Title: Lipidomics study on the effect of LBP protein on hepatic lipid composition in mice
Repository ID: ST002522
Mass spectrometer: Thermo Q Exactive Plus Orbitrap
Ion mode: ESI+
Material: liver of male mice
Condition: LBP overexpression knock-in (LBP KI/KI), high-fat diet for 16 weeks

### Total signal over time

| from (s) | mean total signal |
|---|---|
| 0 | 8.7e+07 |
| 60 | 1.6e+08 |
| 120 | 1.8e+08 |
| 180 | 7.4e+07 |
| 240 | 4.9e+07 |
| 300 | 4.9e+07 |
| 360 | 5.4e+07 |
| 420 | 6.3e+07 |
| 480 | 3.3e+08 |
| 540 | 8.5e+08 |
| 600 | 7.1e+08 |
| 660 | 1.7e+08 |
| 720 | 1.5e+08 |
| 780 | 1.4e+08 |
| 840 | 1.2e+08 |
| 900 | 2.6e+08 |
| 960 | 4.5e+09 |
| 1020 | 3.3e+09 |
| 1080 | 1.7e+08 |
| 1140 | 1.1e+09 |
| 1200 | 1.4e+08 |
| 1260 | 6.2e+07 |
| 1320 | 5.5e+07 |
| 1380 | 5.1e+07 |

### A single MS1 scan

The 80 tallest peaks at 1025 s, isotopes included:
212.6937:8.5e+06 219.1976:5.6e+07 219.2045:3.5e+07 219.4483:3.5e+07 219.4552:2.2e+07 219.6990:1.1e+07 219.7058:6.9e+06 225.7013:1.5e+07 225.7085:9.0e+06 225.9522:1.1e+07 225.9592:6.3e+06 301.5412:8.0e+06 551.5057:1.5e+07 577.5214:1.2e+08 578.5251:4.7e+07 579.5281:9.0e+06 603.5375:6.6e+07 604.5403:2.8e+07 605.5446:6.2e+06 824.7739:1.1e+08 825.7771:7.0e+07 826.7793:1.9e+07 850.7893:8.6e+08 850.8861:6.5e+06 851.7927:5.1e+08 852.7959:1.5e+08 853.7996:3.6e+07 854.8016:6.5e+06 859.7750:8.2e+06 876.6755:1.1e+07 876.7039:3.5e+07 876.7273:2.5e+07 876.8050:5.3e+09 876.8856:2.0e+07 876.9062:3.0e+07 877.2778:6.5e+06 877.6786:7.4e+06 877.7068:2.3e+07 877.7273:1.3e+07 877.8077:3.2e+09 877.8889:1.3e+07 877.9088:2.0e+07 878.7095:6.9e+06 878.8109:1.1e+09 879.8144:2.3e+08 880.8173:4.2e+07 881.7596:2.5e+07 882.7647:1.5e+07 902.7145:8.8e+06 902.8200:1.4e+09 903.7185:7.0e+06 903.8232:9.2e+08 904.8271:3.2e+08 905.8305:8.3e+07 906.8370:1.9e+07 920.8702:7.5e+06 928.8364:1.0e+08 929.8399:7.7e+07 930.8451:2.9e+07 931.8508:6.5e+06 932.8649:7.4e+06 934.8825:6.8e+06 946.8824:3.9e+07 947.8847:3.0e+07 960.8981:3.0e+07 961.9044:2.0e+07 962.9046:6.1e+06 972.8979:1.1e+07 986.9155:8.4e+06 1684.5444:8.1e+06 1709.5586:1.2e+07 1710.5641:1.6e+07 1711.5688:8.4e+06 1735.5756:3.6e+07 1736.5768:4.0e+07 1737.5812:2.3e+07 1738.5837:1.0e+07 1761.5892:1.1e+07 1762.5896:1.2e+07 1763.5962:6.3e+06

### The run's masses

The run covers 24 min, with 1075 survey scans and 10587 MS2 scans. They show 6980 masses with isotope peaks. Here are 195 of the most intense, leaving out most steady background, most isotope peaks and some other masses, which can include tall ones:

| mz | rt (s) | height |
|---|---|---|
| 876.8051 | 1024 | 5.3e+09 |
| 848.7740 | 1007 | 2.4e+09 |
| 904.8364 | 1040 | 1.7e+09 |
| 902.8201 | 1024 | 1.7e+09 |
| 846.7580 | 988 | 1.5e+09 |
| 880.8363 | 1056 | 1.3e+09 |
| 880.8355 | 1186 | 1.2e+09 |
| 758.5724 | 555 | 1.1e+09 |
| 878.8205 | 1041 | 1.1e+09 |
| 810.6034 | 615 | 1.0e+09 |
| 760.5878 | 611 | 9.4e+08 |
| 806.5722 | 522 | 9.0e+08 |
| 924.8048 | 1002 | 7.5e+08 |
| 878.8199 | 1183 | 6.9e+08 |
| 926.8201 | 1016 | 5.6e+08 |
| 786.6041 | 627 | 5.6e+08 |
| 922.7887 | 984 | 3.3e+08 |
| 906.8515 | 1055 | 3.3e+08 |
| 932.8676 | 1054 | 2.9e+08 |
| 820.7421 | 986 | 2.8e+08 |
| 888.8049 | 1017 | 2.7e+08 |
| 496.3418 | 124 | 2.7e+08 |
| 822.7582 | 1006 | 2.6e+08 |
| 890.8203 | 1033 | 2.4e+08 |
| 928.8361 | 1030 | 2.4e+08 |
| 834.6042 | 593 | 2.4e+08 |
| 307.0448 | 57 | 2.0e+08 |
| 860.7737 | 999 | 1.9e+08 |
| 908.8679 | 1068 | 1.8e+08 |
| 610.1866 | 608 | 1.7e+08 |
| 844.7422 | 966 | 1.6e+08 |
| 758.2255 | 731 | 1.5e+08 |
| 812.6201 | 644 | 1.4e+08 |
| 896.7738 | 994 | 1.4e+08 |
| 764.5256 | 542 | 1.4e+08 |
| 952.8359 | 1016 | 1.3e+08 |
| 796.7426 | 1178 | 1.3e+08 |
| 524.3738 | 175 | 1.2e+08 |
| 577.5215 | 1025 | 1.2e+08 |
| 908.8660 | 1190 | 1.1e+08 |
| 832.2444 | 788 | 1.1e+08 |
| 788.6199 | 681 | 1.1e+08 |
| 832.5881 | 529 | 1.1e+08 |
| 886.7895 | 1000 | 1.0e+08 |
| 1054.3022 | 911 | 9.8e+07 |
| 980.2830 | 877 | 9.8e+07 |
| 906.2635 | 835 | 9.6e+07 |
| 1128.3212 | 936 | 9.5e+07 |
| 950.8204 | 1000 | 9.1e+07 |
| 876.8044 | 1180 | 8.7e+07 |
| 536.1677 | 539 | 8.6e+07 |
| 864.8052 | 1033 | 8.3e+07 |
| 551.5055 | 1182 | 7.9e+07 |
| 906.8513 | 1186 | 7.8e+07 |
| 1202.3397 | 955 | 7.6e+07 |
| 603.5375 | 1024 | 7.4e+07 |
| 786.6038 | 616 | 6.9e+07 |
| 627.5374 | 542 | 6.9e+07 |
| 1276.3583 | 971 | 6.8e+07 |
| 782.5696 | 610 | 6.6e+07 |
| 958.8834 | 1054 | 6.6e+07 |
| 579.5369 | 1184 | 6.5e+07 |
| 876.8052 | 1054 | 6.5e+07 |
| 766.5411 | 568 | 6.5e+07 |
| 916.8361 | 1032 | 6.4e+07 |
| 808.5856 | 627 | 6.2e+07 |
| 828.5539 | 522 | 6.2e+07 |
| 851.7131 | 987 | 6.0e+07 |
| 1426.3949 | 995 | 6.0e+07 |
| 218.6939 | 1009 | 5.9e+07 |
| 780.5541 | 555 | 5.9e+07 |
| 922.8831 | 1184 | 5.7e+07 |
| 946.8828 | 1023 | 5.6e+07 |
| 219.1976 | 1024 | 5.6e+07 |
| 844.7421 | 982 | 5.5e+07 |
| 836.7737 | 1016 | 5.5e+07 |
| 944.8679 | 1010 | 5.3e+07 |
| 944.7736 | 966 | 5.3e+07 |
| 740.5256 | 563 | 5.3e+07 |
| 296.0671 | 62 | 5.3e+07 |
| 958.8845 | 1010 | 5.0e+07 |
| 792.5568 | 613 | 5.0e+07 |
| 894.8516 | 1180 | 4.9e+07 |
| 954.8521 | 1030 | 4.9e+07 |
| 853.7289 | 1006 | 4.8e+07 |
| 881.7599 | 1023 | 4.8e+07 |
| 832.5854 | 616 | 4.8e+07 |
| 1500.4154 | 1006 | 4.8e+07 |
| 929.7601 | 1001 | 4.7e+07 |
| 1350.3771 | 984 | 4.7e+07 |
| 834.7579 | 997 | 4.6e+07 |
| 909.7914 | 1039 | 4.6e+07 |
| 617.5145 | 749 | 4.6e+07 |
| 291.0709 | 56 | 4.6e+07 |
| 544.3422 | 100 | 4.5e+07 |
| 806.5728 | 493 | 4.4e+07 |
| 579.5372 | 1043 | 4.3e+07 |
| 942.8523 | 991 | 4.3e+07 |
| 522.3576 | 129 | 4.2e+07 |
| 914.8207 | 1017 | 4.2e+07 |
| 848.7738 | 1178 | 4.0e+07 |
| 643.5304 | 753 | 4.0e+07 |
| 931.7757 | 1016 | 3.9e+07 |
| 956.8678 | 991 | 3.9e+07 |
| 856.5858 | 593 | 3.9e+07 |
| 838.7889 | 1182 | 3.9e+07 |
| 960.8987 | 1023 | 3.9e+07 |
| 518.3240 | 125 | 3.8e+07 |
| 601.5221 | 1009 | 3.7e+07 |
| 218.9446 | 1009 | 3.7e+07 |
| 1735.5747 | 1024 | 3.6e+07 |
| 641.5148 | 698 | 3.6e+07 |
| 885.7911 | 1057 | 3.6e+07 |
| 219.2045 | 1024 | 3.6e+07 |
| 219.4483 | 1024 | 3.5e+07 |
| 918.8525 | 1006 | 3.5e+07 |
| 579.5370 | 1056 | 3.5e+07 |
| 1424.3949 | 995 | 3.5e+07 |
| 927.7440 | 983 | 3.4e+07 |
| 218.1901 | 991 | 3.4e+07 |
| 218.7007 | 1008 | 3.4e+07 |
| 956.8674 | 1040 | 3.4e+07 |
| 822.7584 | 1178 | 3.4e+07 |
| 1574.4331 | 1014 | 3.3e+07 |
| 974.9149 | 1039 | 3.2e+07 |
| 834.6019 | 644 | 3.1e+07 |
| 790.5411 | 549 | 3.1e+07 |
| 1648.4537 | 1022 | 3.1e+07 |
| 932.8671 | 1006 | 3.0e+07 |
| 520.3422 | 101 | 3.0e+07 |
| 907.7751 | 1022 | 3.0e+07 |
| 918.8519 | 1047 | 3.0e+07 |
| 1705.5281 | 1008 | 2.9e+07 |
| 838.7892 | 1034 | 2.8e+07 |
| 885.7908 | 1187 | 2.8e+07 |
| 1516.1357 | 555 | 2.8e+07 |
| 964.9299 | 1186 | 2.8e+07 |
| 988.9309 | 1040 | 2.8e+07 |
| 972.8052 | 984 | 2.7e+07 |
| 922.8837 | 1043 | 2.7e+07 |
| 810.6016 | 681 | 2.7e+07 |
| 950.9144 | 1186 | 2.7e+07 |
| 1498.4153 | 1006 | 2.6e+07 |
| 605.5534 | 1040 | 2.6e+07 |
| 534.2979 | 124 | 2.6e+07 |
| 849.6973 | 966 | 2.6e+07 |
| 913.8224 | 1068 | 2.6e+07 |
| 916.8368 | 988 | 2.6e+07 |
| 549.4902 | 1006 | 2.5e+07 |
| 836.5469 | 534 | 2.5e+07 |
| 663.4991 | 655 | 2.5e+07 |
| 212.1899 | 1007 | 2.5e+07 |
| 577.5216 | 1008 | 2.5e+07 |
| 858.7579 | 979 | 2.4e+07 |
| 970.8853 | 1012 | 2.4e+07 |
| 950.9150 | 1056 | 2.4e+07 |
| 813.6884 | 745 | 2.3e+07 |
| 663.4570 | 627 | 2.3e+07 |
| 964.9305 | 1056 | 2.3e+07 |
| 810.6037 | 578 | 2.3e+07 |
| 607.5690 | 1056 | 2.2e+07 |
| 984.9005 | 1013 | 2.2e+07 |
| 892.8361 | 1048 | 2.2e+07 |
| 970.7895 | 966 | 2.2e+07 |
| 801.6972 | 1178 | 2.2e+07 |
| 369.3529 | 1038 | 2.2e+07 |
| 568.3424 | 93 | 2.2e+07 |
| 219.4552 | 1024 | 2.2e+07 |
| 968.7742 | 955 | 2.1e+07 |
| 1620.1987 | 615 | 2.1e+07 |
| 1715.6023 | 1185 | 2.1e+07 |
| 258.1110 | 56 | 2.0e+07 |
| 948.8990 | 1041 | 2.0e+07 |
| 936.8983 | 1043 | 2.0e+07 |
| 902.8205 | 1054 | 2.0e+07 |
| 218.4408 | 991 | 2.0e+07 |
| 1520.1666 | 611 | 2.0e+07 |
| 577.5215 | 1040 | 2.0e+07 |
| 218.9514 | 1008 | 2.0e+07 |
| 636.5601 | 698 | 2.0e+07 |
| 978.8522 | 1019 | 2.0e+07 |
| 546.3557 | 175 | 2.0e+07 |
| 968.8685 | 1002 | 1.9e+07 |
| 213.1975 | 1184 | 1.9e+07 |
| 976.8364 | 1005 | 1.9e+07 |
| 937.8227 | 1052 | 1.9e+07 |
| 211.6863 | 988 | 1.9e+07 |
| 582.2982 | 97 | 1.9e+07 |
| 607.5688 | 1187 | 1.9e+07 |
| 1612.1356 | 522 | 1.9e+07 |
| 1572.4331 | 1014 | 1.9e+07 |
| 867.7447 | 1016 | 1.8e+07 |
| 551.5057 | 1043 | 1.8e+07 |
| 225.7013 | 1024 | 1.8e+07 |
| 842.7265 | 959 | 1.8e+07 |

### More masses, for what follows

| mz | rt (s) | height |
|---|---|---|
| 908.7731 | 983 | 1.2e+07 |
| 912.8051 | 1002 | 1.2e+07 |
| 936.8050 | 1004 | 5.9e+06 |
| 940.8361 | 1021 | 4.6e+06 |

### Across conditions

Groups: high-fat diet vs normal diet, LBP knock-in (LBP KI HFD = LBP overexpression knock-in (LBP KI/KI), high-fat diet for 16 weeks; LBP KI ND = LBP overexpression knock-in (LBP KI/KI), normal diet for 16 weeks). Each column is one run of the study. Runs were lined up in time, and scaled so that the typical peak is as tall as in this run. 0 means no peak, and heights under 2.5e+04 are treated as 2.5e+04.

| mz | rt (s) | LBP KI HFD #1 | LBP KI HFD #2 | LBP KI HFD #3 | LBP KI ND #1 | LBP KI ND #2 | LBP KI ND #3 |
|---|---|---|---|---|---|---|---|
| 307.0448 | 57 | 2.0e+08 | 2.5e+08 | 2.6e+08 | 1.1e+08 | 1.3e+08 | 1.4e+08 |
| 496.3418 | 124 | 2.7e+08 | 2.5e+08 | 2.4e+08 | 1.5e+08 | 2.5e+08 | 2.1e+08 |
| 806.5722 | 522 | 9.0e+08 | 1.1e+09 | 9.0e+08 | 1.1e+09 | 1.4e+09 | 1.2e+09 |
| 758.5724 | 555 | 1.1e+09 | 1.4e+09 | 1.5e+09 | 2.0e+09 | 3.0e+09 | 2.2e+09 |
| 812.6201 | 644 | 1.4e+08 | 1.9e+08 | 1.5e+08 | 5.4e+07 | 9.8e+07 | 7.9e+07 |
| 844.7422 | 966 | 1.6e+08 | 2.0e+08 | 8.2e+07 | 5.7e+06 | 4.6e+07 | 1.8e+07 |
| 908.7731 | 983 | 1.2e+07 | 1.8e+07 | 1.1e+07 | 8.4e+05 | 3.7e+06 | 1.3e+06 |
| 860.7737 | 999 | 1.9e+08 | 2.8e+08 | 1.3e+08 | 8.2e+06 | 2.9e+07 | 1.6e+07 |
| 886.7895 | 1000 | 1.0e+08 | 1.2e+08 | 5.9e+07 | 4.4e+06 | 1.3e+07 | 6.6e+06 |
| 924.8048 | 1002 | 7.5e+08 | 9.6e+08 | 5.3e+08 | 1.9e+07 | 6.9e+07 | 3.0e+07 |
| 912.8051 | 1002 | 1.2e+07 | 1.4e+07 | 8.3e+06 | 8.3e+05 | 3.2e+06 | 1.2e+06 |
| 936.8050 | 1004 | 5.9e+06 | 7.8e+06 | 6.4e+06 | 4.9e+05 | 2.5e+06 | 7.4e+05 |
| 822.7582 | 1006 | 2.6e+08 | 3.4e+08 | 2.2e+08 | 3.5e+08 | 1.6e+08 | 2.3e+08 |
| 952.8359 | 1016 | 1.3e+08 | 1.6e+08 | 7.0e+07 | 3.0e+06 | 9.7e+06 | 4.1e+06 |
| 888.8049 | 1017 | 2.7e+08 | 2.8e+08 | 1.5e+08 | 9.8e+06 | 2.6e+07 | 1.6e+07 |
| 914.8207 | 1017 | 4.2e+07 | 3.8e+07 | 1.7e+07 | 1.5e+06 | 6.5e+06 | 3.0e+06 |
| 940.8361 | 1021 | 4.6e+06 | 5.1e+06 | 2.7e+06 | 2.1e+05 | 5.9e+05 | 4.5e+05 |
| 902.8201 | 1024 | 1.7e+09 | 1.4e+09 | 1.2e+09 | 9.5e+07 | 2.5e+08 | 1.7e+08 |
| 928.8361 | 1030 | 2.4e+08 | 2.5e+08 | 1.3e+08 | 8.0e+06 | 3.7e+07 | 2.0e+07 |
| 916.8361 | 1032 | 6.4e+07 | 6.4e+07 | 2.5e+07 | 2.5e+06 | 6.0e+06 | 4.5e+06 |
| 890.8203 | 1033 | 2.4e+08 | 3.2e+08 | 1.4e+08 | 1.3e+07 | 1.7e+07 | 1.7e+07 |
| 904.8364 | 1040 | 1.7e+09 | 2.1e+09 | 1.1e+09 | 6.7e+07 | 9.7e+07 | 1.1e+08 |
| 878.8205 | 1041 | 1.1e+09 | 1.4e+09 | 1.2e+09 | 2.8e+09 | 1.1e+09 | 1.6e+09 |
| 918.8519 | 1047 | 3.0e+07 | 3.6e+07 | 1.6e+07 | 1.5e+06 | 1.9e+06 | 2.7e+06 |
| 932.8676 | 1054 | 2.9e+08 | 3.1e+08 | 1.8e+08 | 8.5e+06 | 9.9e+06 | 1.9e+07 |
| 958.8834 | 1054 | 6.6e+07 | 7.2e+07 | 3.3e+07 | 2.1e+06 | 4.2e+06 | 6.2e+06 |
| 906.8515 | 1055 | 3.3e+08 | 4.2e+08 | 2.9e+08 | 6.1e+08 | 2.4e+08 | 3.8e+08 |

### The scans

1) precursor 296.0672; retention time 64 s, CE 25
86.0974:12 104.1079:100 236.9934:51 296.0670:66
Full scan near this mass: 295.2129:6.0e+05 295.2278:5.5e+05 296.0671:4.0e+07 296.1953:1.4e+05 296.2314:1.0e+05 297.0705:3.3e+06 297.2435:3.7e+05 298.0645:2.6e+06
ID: Best structure, with high confidence: Glycero-3-phosphocholine, C[N+](C)(C)CCOP(=O)([O-])OCC(O)CO (C8H20NO6P, [M+K]+). Confidence 0.95. Class: Glycerophospholipids.
Chance of each structure for C8H20NO6P [M+K]+: Glycero-3-phosphocholine, C[N+](C)(C)CCOP(=O)([O-])OCC(O)CO (95%); not listed (5%)
Fragment ions: 86.0974 C5H12N+; 104.1079 C5H14NO+ choline; 296.0670 C8H20KNO6P+ (precursor)

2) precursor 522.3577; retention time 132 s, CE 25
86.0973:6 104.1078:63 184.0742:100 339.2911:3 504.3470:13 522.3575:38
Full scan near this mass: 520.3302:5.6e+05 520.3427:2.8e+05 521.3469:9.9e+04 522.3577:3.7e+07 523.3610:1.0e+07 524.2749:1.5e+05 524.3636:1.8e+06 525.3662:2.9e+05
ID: lysophosphatidylcholine; LPC 18:1; C26H52NO7P; [M+H]+. Double-bond position and branching are not determined.
Fragment ions: 86.0973 C5H12N+; 104.1078 C5H14NO+; 184.0742 C5H15NO4P+; 504.3470 C26H51NO6P+; 522.3575 C26H53NO7P+ (precursor)

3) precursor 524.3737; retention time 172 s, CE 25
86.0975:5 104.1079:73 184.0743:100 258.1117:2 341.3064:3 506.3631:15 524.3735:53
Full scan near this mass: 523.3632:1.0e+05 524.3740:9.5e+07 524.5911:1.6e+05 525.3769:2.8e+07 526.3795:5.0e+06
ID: LPC 18:0, C26H54NO7P, [M+H]+; lysophosphatidylcholine by its class-specific fragments.
Fragment ions: 86.0975 C5H12N+; 104.1079 C5H14NO+; 184.0743 C5H15NO4P+; 506.3631 C26H53NO6P+; 524.3735 C26H55NO7P+ (precursor)

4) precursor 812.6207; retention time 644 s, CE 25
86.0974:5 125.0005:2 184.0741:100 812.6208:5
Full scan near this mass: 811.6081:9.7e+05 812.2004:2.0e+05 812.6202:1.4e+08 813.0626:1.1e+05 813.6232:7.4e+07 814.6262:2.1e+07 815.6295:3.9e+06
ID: Lipid PC 38:3 (C46H86NO8P, [M+H]+); chains and positions are not fixed. Confidence 0.97.
Fragment ions: 86.0974 C5H12N+; 184.0741 C5H15NO4P+; 812.6208 C46H87NO8P+ (precursor)

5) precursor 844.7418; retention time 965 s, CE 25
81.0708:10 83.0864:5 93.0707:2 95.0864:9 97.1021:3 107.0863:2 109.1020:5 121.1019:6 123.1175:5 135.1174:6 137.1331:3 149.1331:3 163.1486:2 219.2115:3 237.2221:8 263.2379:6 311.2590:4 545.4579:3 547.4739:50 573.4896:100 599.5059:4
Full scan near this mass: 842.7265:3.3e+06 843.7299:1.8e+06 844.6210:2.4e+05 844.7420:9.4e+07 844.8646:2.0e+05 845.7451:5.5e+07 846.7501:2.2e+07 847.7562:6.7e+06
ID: triacylglycerol; TG 50:4; C53H94O6; [M+NH4]+.
Fragment ions: 81.0708 C6H9+; 83.0864 C6H11+; 95.0864 C7H11+; 109.1020 C8H13+; 121.1019 C9H13+; 123.1175 C9H15+; 135.1174 C10H15+

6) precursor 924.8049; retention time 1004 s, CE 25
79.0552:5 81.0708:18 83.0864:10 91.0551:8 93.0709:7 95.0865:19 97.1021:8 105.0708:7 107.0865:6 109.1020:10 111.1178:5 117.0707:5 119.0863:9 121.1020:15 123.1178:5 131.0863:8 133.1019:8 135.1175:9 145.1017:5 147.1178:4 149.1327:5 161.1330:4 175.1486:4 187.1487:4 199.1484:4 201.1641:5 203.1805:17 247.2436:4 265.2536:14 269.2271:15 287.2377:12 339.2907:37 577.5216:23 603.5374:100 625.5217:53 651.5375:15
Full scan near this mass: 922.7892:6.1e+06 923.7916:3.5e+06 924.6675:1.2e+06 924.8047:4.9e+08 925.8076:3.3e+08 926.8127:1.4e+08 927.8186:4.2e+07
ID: Lipid: TG 56:6 (C59H102O6, [M+NH4]+).
Fragment ions: 79.0552 C6H7+; 81.0708 C6H9+; 83.0864 C6H11+; 91.0551 C7H7+; 93.0709 C7H9+; 95.0865 C7H11+; 97.1021 C7H13+; 105.0708 C8H9+; 107.0865 C8H11+; 109.1020 C8H13+; 111.1178 C8H15+; 117.0707 C9H9+; 119.0863 C9H11+; 121.1020 C9H13+; 123.1178 C9H15+; 131.0863 C10H11+; 133.1019 C10H13+; 135.1175 C10H15+; 145.1017 C11H13+; 147.1178 C11H15+; 161.1330 C12H17+; 175.1486 C13H19+; 187.1487 C14H19+; 203.1805 C15H23+; 247.2436 C18H31+; 339.2907 C21H39O3+; 577.5216 C37H69O4+; 603.5374 C39H71O4+; 625.5217 C41H69O4+; 651.5375 C43H71O4+

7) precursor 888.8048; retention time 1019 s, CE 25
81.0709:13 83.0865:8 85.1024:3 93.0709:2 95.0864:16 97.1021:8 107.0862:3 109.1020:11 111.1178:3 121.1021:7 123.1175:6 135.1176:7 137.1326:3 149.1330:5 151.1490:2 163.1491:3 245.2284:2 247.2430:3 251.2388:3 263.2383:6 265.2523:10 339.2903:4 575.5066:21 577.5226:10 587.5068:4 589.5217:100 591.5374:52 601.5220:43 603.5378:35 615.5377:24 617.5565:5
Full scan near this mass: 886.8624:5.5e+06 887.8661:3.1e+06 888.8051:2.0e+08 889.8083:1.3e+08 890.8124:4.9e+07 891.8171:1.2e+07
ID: Lipid: TG 53:3 (C56H102O6, [M+NH4]+). Sum composition; the individual chains are not resolved.
Fragment ions: 81.0709 C6H9+; 83.0865 C6H11+; 95.0864 C7H11+; 97.1021 C7H13+; 109.1020 C8H13+; 121.1021 C9H13+; 123.1175 C9H15+; 135.1176 C10H15+; 149.1330 C11H17+; 263.2383 C18H31O+; 575.5066 C37H67O4+; 577.5226 C37H69O4+; 589.5217 C38H69O4+; 591.5374 C38H71O4+; 601.5220 C39H69O4+; 603.5378 C39H71O4+; 615.5377 C40H71O4+; 617.5565 C40H73O4+

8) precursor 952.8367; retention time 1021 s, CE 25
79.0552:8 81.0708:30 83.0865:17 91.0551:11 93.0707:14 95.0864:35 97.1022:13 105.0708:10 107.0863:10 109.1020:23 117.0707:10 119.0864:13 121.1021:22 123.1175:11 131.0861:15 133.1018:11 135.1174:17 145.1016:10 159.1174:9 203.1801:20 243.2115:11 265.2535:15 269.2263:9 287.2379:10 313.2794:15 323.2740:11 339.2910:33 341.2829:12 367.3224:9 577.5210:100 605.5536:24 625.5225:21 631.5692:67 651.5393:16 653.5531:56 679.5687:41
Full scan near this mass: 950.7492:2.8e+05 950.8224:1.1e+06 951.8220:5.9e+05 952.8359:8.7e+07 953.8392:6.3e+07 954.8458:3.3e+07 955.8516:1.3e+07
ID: [M+NH4]+ of TG 58:6, C61H106O6 (rule-based lipid annotation).
Fragment ions: 79.0552 C6H7+; 81.0708 C6H9+; 83.0865 C6H11+; 91.0551 C7H7+; 93.0707 C7H9+; 95.0864 C7H11+; 97.1022 C7H13+; 105.0708 C8H9+; 107.0863 C8H11+; 109.1020 C8H13+; 117.0707 C9H9+; 119.0864 C9H11+; 121.1021 C9H13+; 123.1175 C9H15+; 131.0861 C10H11+; 133.1018 C10H13+; 135.1174 C10H15+; 145.1016 C11H13+; 159.1174 C12H15+; 313.2794 C22H35N+•; 339.2910 C21H39O3+; 367.3224 C23H43O3+; 605.5536 C39H73O4+; 625.5225 C41H69O4+; 631.5692 C41H75O4+; 651.5393 C43H71O4+; 653.5531 C43H73O4+; 679.5687 C45H75O4+

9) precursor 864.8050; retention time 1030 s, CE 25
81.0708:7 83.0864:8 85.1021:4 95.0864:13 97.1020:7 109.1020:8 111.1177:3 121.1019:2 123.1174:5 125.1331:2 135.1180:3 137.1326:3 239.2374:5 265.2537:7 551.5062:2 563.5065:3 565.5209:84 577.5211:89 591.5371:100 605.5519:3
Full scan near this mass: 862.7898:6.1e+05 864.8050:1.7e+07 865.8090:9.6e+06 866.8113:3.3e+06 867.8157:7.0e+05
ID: Lipid: TG 51:1 (C54H102O6, [M+NH4]+). Only the total of carbons and double bonds is known.
Fragment ions: 81.0708 C6H9+; 83.0864 C6H11+; 85.1021 C6H13+; 95.0864 C7H11+; 97.1020 C7H13+; 109.1020 C8H13+; 123.1174 C9H15+; 265.2537 C18H33O+; 591.5371 C38H71O4+

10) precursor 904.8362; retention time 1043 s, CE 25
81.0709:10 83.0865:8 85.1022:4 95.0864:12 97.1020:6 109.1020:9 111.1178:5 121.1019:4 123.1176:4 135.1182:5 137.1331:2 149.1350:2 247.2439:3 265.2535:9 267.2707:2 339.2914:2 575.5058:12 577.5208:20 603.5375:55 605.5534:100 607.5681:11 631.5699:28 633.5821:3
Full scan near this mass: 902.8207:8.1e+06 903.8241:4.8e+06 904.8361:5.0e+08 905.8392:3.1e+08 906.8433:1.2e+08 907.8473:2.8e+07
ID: Level 3: TG 54:2 | C57H106O6 | [M+NH4]+.
Fragment ions: 81.0709 C6H9+; 83.0865 C6H11+; 95.0864 C7H11+; 97.1020 C7H13+; 109.1020 C8H13+; 111.1178 C8H15+; 121.1019 C9H13+; 123.1176 C9H15+; 135.1182 C10H15+; 575.5058 C37H67O4+; 603.5375 C39H71O4+; 605.5534 C39H73O4+; 631.5699 C41H75O4+

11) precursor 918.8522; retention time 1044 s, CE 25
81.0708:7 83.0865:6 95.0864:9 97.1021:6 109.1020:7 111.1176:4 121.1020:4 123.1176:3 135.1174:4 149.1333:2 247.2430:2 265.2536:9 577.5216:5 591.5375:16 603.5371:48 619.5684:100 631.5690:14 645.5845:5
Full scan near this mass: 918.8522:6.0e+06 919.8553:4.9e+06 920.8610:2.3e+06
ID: Lipid: TG 55:2 (C58H108O6, [M+NH4]+).
Fragment ions: 81.0708 C6H9+; 83.0865 C6H11+; 95.0864 C7H11+; 97.1021 C7H13+; 109.1020 C8H13+; 121.1020 C9H13+; 135.1174 C10H15+; 577.5216 C37H69O4+; 591.5375 C38H71O4+; 603.5371 C39H71O4+; 631.5690 C41H75O4+; 645.5845 C42H77O4+

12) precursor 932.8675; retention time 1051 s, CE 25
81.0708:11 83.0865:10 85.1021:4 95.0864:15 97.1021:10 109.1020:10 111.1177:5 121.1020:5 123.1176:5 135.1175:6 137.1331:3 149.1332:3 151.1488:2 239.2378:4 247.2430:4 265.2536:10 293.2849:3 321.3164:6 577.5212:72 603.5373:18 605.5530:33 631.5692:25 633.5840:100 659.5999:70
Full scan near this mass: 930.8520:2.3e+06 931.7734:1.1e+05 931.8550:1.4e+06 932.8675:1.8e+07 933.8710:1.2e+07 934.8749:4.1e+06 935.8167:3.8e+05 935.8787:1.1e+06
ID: Lipid: TG 56:2 (C59H110O6, [M+NH4]+).
Fragment ions: 81.0708 C6H9+; 83.0865 C6H11+; 95.0864 C7H11+; 97.1021 C7H13+; 109.1020 C8H13+; 111.1177 C8H15+; 121.1020 C9H13+; 123.1176 C9H15+; 135.1175 C10H15+; 603.5373 C39H71O4+; 605.5530 C39H73O4+; 631.5692 C41H75O4+; 659.5999 C43H79O4+

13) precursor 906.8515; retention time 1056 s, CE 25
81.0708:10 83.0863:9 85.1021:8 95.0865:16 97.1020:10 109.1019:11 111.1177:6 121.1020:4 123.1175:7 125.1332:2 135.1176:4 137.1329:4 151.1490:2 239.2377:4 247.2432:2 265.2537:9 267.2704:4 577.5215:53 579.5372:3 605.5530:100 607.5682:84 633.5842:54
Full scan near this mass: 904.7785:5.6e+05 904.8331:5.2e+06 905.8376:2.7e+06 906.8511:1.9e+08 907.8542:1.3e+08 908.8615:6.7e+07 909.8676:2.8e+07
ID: triacylglycerol; TG 54:1; C57H108O6; [M+NH4]+. Only the total of carbons and double bonds is known.
Fragment ions: 81.0708 C6H9+; 83.0863 C6H11+; 85.1021 C6H13+; 95.0865 C7H11+; 97.1020 C7H13+; 109.1019 C8H13+; 111.1177 C8H15+; 123.1175 C9H15+; 135.1176 C10H15+; 265.2537 C18H33O+; 267.2704 C18H35O+; 577.5215 C37H69O4+; 605.5530 C39H73O4+; 633.5842 C41H77O4+

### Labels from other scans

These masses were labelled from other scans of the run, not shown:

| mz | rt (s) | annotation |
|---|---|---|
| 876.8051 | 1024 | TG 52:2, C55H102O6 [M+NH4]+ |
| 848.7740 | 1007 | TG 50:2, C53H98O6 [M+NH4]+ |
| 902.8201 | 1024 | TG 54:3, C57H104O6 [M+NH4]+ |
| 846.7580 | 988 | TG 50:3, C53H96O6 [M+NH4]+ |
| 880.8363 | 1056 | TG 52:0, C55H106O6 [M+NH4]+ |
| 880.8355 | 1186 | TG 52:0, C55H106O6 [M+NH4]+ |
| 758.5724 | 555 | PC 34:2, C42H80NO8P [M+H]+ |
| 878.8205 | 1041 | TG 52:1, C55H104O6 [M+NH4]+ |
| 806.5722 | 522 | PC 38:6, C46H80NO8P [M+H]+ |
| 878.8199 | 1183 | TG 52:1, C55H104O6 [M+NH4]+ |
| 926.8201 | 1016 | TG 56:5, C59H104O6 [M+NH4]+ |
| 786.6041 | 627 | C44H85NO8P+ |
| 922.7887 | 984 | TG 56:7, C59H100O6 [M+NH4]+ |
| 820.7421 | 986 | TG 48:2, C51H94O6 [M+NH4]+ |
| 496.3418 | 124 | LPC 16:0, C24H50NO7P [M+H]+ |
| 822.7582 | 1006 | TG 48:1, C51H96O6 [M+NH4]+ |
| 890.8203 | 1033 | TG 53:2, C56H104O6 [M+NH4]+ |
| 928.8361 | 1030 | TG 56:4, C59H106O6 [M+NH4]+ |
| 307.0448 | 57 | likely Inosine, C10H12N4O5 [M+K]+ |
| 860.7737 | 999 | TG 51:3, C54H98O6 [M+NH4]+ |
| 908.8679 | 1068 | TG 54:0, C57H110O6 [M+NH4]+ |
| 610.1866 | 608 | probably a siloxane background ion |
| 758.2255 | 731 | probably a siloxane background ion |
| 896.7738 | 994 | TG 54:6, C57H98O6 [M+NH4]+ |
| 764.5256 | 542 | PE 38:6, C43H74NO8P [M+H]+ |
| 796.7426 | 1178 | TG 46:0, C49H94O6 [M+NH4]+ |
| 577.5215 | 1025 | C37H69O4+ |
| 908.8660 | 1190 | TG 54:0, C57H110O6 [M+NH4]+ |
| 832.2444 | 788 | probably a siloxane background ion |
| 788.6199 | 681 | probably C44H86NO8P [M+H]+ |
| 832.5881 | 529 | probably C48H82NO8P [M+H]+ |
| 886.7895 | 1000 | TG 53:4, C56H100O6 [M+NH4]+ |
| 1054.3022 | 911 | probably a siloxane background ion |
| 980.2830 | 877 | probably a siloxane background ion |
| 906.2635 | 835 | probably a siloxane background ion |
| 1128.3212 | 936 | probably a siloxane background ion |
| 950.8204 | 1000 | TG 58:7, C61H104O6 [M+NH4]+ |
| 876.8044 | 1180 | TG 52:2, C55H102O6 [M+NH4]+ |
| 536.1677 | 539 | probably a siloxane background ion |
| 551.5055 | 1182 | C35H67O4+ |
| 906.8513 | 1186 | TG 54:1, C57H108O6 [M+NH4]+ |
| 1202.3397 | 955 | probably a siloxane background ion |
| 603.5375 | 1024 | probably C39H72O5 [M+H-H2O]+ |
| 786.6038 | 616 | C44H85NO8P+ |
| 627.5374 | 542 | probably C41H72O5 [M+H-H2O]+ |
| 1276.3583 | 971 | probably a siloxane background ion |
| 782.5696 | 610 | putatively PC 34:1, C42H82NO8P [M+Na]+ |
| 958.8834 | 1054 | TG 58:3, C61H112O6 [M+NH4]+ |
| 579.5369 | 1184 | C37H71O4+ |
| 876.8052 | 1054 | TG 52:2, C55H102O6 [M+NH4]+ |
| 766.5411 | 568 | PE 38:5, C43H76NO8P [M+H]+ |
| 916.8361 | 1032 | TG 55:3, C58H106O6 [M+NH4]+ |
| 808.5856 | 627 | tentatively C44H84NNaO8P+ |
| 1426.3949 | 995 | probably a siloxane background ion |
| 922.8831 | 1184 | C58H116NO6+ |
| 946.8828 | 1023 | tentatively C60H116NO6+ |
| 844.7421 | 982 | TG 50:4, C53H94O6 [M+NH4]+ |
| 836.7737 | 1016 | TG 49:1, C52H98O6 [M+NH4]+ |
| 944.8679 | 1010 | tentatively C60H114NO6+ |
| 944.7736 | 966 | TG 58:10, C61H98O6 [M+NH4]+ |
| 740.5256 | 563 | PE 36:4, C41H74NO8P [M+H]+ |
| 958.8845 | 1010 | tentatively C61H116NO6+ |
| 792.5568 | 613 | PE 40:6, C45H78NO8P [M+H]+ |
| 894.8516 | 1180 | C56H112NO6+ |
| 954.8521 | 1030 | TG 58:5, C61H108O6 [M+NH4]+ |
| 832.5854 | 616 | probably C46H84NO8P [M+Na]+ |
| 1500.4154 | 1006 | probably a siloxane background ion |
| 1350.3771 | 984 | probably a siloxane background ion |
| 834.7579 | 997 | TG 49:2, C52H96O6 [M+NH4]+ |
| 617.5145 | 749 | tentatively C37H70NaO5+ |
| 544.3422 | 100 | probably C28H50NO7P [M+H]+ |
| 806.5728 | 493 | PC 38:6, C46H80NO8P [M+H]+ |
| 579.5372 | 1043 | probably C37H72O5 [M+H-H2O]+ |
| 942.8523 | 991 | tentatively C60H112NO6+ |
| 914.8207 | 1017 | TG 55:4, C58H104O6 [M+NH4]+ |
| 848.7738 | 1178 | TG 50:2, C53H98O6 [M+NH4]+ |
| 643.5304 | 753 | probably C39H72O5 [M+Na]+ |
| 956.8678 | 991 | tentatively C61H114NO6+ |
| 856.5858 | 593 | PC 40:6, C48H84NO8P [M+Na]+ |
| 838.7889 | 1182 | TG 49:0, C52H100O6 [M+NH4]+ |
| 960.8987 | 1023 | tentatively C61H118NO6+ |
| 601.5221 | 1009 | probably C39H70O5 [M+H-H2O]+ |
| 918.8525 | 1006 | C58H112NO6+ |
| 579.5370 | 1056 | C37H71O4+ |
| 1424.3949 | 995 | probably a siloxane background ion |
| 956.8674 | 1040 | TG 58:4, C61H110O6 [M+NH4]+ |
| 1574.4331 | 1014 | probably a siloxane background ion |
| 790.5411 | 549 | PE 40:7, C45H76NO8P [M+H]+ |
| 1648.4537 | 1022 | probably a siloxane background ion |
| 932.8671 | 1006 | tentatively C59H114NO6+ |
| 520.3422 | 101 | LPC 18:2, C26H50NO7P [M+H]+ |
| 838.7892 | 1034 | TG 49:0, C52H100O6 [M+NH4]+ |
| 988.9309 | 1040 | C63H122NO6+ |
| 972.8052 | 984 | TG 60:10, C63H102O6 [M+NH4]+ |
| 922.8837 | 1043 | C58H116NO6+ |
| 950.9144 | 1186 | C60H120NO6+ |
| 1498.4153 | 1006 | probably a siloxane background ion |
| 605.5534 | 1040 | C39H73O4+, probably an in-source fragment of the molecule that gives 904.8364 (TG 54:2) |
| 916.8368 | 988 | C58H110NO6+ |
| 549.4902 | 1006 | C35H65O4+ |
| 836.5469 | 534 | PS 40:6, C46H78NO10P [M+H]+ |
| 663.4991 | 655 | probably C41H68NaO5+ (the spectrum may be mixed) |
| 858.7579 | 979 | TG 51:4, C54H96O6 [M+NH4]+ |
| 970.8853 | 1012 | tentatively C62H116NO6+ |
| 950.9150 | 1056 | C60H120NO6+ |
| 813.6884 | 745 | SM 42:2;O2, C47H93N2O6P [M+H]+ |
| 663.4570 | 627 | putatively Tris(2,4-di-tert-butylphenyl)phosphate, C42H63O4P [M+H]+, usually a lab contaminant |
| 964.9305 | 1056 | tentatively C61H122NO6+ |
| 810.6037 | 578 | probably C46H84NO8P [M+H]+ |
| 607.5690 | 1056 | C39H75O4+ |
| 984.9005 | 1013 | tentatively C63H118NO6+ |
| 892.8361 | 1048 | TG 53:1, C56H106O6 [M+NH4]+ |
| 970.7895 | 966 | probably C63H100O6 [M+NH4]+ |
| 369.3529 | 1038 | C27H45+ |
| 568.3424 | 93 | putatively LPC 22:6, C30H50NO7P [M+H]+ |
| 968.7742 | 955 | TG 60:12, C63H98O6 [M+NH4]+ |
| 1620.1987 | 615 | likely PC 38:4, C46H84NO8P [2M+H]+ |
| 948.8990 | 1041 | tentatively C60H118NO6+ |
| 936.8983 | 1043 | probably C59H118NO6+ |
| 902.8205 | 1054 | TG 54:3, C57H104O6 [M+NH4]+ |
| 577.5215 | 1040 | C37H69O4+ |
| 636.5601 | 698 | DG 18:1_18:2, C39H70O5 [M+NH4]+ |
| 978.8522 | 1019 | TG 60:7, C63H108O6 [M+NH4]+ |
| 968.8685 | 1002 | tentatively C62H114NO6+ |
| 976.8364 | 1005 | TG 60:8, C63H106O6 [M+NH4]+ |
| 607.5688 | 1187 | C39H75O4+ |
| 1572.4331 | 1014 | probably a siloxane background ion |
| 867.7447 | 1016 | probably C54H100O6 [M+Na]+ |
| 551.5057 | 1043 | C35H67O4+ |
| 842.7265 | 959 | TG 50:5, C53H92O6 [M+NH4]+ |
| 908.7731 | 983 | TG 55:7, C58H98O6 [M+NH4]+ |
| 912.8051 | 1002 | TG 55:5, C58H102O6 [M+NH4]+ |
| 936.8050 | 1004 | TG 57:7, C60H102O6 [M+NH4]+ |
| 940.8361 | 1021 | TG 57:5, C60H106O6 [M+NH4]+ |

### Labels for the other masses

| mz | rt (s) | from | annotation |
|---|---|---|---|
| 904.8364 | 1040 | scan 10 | TG 54:2, C57H106O6 [M+NH4]+ |
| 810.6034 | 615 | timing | probably [M+H]+ of the molecule that gives 1620.1987 (likely PC 38:4) |
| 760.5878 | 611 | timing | probably [M+H]+ of the molecule that gives 782.5696 (putatively PC 34:1) |
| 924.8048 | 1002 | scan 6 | TG 56:6, C59H102O6 [M+NH4]+ |
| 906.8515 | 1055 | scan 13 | TG 54:1, C57H108O6 [M+NH4]+ |
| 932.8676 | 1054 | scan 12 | TG 56:2, C59H110O6 [M+NH4]+ |
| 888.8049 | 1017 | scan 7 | TG 53:3, C56H102O6 [M+NH4]+ |
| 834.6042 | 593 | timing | probably [M+H]+ of the molecule that gives 856.5858 (PC 40:6) |
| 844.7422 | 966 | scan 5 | TG 50:4, C53H94O6 [M+NH4]+ |
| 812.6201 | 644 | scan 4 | PC 38:3, C46H86NO8P [M+H]+ |
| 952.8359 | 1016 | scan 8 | TG 58:6, C61H106O6 [M+NH4]+ |
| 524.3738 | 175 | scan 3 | LPC 18:0, C26H54NO7P [M+H]+ |
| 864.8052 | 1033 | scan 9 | TG 51:1, C54H102O6 [M+NH4]+ |
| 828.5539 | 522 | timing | probably [M+Na]+ of the molecule that gives 806.5722 (PC 38:6) |
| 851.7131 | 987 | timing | probably [M+Na]+ of the molecule that gives 846.7580 (TG 50:3) |
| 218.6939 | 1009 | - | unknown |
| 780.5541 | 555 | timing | probably [M+Na]+ of the molecule that gives 758.5724 (PC 34:2) |
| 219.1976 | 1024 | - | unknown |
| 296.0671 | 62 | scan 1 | Glycero-3-phosphocholine, C8H20NO6P [M+K]+ |
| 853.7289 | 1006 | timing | probably [M+Na]+ of the molecule that gives 848.7740 (TG 50:2) |
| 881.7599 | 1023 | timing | probably [M+Na]+ of the molecule that gives 876.8051 (TG 52:2) |
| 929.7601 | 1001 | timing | probably [M+Na]+ of the molecule that gives 924.8048 (TG 56:6) |
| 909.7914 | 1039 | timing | probably [M+Na]+ of the molecule that gives 904.8364 (TG 54:2) |
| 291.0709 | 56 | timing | probably [M+Na]+ of the molecule that gives 307.0448 (likely Inosine) |
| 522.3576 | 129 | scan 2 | LPC 18:1, C26H52NO7P [M+H]+ |
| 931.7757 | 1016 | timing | probably [M+Na]+ of the molecule that gives 926.8201 (TG 56:5) |
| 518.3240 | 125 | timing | probably [M+Na]+ of the molecule that gives 496.3418 (LPC 16:0) |
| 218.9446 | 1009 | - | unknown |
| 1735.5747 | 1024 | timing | probably [2M+NH4]+ of the molecule that gives 876.8051 (TG 52:2) |
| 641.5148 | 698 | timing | probably [M+Na]+ of the molecule that gives 636.5601 (DG 18:1_18:2) |
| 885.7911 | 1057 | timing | probably [M+Na]+ of the molecule that gives 880.8363 (TG 52:0) |
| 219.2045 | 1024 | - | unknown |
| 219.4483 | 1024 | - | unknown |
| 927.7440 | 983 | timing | probably [M+Na]+ of the molecule that gives 922.7887 (TG 56:7) |
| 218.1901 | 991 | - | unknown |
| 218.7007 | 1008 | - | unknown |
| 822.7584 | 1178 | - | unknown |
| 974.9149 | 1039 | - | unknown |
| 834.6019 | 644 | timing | probably [M+Na]+ of the molecule that gives 812.6201 (PC 38:3) |
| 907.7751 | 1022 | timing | probably [M+Na]+ of the molecule that gives 902.8201 (TG 54:3) |
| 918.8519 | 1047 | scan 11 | TG 55:2, C58H108O6 [M+NH4]+ |
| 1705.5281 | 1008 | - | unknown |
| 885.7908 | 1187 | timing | probably [M+Na]+ of the molecule that gives 880.8355 (TG 52:0) |
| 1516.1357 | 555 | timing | probably [2M+H]+ of the molecule that gives 758.5724 (PC 34:2) |
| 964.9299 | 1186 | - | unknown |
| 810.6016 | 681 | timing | probably [M+Na]+ of the molecule that gives 788.6199 (C44H86NO8P) |
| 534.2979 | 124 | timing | probably [M+K]+ of the molecule that gives 496.3418 (LPC 16:0) |
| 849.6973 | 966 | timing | probably [M+Na]+ of the molecule that gives 844.7422 (TG 50:4) |
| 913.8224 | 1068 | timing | probably [M+Na]+ of the molecule that gives 908.8679 (TG 54:0) |
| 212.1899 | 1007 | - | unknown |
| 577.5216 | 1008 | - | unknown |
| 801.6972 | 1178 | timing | probably [M+Na]+ of the molecule that gives 796.7426 (TG 46:0) |
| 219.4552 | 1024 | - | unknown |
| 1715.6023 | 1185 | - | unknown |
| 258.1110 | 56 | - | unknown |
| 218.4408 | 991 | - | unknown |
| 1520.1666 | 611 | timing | probably [2M+H]+ of the molecule that gives 782.5696 (putatively PC 34:1) |
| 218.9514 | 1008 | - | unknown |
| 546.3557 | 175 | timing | probably [M+Na]+ of the molecule that gives 524.3738 (LPC 18:0) |
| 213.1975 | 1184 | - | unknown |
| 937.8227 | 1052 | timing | probably [M+Na]+ of the molecule that gives 932.8676 (TG 56:2) |
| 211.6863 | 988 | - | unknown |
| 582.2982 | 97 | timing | probably [M+K]+ of the molecule that gives 544.3422 (C28H50NO7P) |
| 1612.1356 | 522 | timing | probably [2M+H]+ of the molecule that gives 806.5722 (PC 38:6) |
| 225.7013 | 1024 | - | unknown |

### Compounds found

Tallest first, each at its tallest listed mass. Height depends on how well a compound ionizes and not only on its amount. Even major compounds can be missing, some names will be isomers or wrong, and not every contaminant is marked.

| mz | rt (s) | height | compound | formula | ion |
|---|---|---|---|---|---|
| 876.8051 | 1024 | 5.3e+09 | TG 52:2 | C55H102O6 | [M+NH4]+ |
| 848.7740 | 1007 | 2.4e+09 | TG 50:2 | C53H98O6 | [M+NH4]+ |
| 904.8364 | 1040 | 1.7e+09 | TG 54:2 | C57H106O6 | [M+NH4]+ |
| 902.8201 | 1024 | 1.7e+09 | TG 54:3 | C57H104O6 | [M+NH4]+ |
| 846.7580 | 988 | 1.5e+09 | TG 50:3 | C53H96O6 | [M+NH4]+ |
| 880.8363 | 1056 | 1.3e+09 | TG 52:0 | C55H106O6 | [M+NH4]+ |
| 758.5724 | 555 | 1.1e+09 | PC 34:2 | C42H80NO8P | [M+H]+ |
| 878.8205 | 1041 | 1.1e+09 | TG 52:1 | C55H104O6 | [M+NH4]+ |
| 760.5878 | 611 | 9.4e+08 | putatively PC 34:1 | C42H82NO8P | probably [M+H]+ |
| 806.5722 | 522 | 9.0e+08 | PC 38:6 | C46H80NO8P | [M+H]+ |
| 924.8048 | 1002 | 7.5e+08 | TG 56:6 | C59H102O6 | [M+NH4]+ |
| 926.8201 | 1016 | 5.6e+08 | TG 56:5 | C59H104O6 | [M+NH4]+ |
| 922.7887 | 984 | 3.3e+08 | TG 56:7 | C59H100O6 | [M+NH4]+ |
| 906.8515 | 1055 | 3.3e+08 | TG 54:1 | C57H108O6 | [M+NH4]+ |
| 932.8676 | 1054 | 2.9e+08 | TG 56:2 | C59H110O6 | [M+NH4]+ |
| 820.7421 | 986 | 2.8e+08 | TG 48:2 | C51H94O6 | [M+NH4]+ |
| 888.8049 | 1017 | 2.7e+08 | TG 53:3 | C56H102O6 | [M+NH4]+ |
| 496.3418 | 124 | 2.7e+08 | LPC 16:0 | C24H50NO7P | [M+H]+ |
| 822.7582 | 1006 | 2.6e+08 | TG 48:1 | C51H96O6 | [M+NH4]+ |
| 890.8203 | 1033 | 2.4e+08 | TG 53:2 | C56H104O6 | [M+NH4]+ |
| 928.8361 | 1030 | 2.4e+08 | TG 56:4 | C59H106O6 | [M+NH4]+ |
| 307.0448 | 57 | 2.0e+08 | likely Inosine | C10H12N4O5 | [M+K]+ |
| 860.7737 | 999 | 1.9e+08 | TG 51:3 | C54H98O6 | [M+NH4]+ |
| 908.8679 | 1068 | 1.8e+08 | TG 54:0 | C57H110O6 | [M+NH4]+ |
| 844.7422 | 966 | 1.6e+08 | TG 50:4 | C53H94O6 | [M+NH4]+ |
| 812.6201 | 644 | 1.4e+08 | PC 38:3 | C46H86NO8P | [M+H]+ |
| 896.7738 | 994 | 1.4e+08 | TG 54:6 | C57H98O6 | [M+NH4]+ |
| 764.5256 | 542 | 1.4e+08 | PE 38:6 | C43H74NO8P | [M+H]+ |
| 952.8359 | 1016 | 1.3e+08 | TG 58:6 | C61H106O6 | [M+NH4]+ |
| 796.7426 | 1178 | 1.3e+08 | TG 46:0 | C49H94O6 | [M+NH4]+ |
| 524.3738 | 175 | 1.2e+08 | LPC 18:0 | C26H54NO7P | [M+H]+ |
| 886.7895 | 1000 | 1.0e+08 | TG 53:4 | C56H100O6 | [M+NH4]+ |
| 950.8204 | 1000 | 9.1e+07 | TG 58:7 | C61H104O6 | [M+NH4]+ |
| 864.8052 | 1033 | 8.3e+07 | TG 51:1 | C54H102O6 | [M+NH4]+ |
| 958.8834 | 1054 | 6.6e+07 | TG 58:3 | C61H112O6 | [M+NH4]+ |
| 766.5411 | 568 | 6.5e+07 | PE 38:5 | C43H76NO8P | [M+H]+ |
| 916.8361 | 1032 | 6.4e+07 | TG 55:3 | C58H106O6 | [M+NH4]+ |
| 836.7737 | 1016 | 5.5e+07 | TG 49:1 | C52H98O6 | [M+NH4]+ |
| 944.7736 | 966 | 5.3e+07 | TG 58:10 | C61H98O6 | [M+NH4]+ |
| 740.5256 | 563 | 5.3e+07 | PE 36:4 | C41H74NO8P | [M+H]+ |
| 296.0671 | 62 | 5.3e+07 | Glycero-3-phosphocholine | C8H20NO6P | [M+K]+ |
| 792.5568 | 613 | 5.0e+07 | PE 40:6 | C45H78NO8P | [M+H]+ |
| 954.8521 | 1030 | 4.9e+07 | TG 58:5 | C61H108O6 | [M+NH4]+ |
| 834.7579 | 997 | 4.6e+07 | TG 49:2 | C52H96O6 | [M+NH4]+ |
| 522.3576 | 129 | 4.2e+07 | LPC 18:1 | C26H52NO7P | [M+H]+ |

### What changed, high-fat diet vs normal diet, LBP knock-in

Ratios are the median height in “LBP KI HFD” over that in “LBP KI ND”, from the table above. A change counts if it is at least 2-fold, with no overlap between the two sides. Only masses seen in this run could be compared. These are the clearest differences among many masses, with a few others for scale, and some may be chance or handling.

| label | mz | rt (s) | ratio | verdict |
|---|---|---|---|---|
| TG 58:6, C61H106O6 [M+NH4]+ | 952.8359 | 1016 | 32 | up in LBP KI HFD |
| TG 56:2, C59H110O6 [M+NH4]+ | 932.8676 | 1054 | 29 | up in LBP KI HFD |
| TG 56:6, C59H102O6 [M+NH4]+ | 924.8048 | 1002 | 25 | up in LBP KI HFD |
| TG 54:2, C57H106O6 [M+NH4]+ | 904.8364 | 1040 | 18 | up in LBP KI HFD |
| TG 53:3, C56H102O6 [M+NH4]+ | 888.8049 | 1017 | 17 | up in LBP KI HFD |
| TG 55:2, C58H108O6 [M+NH4]+ | 918.8519 | 1047 | 16 | up in LBP KI HFD |
| TG 58:3, C61H112O6 [M+NH4]+ | 958.8834 | 1054 | 16 | up in LBP KI HFD |
| TG 53:4, C56H100O6 [M+NH4]+ | 886.7895 | 1000 | 15 | up in LBP KI HFD |
| TG 55:3, C58H106O6 [M+NH4]+ | 916.8361 | 1032 | 14 | up in LBP KI HFD |
| TG 53:2, C56H104O6 [M+NH4]+ | 890.8203 | 1033 | 14 | up in LBP KI HFD |
| TG 55:4, C58H104O6 [M+NH4]+ | 914.8207 | 1017 | 13 | up in LBP KI HFD |
| TG 56:4, C59H106O6 [M+NH4]+ | 928.8361 | 1030 | 12 | up in LBP KI HFD |
| TG 51:3, C54H98O6 [M+NH4]+ | 860.7737 | 999 | 12 | up in LBP KI HFD |
| TG 57:5, C60H106O6 [M+NH4]+ | 940.8361 | 1021 | 10 | up in LBP KI HFD |
| TG 55:5, C58H102O6 [M+NH4]+ | 912.8051 | 1002 | 10 | up in LBP KI HFD |
| TG 55:7, C58H98O6 [M+NH4]+ | 908.7731 | 983 | 9.2 | up in LBP KI HFD |
| TG 50:4, C53H94O6 [M+NH4]+ | 844.7422 | 966 | 8.9 | up in LBP KI HFD |
| TG 57:7, C60H102O6 [M+NH4]+ | 936.8050 | 1004 | 8.6 | up in LBP KI HFD |
| TG 54:3, C57H104O6 [M+NH4]+ | 902.8201 | 1024 | 8.2 | up in LBP KI HFD |
| likely Inosine, C10H12N4O5 [M+K]+ | 307.0448 | 57 | 1.9 | no clear difference |
| PC 38:3, C46H86NO8P [M+H]+ | 812.6201 | 644 | 1.9 | no clear difference |
| LPC 16:0, C24H50NO7P [M+H]+ | 496.3418 | 124 | 1.2 | no clear difference |
| TG 48:1, C51H96O6 [M+NH4]+ | 822.7582 | 1006 | 1.1 | no clear difference |
| TG 54:1, C57H108O6 [M+NH4]+ | 906.8515 | 1055 | 0.87 | no clear difference |
| TG 52:1, C55H104O6 [M+NH4]+ | 878.8205 | 1041 | 0.75 | no clear difference |
| PC 38:6, C46H80NO8P [M+H]+ | 806.5722 | 522 | 0.75 | no clear difference |
| PC 34:2, C42H80NO8P [M+H]+ | 758.5724 | 555 | 0.64 | no clear difference |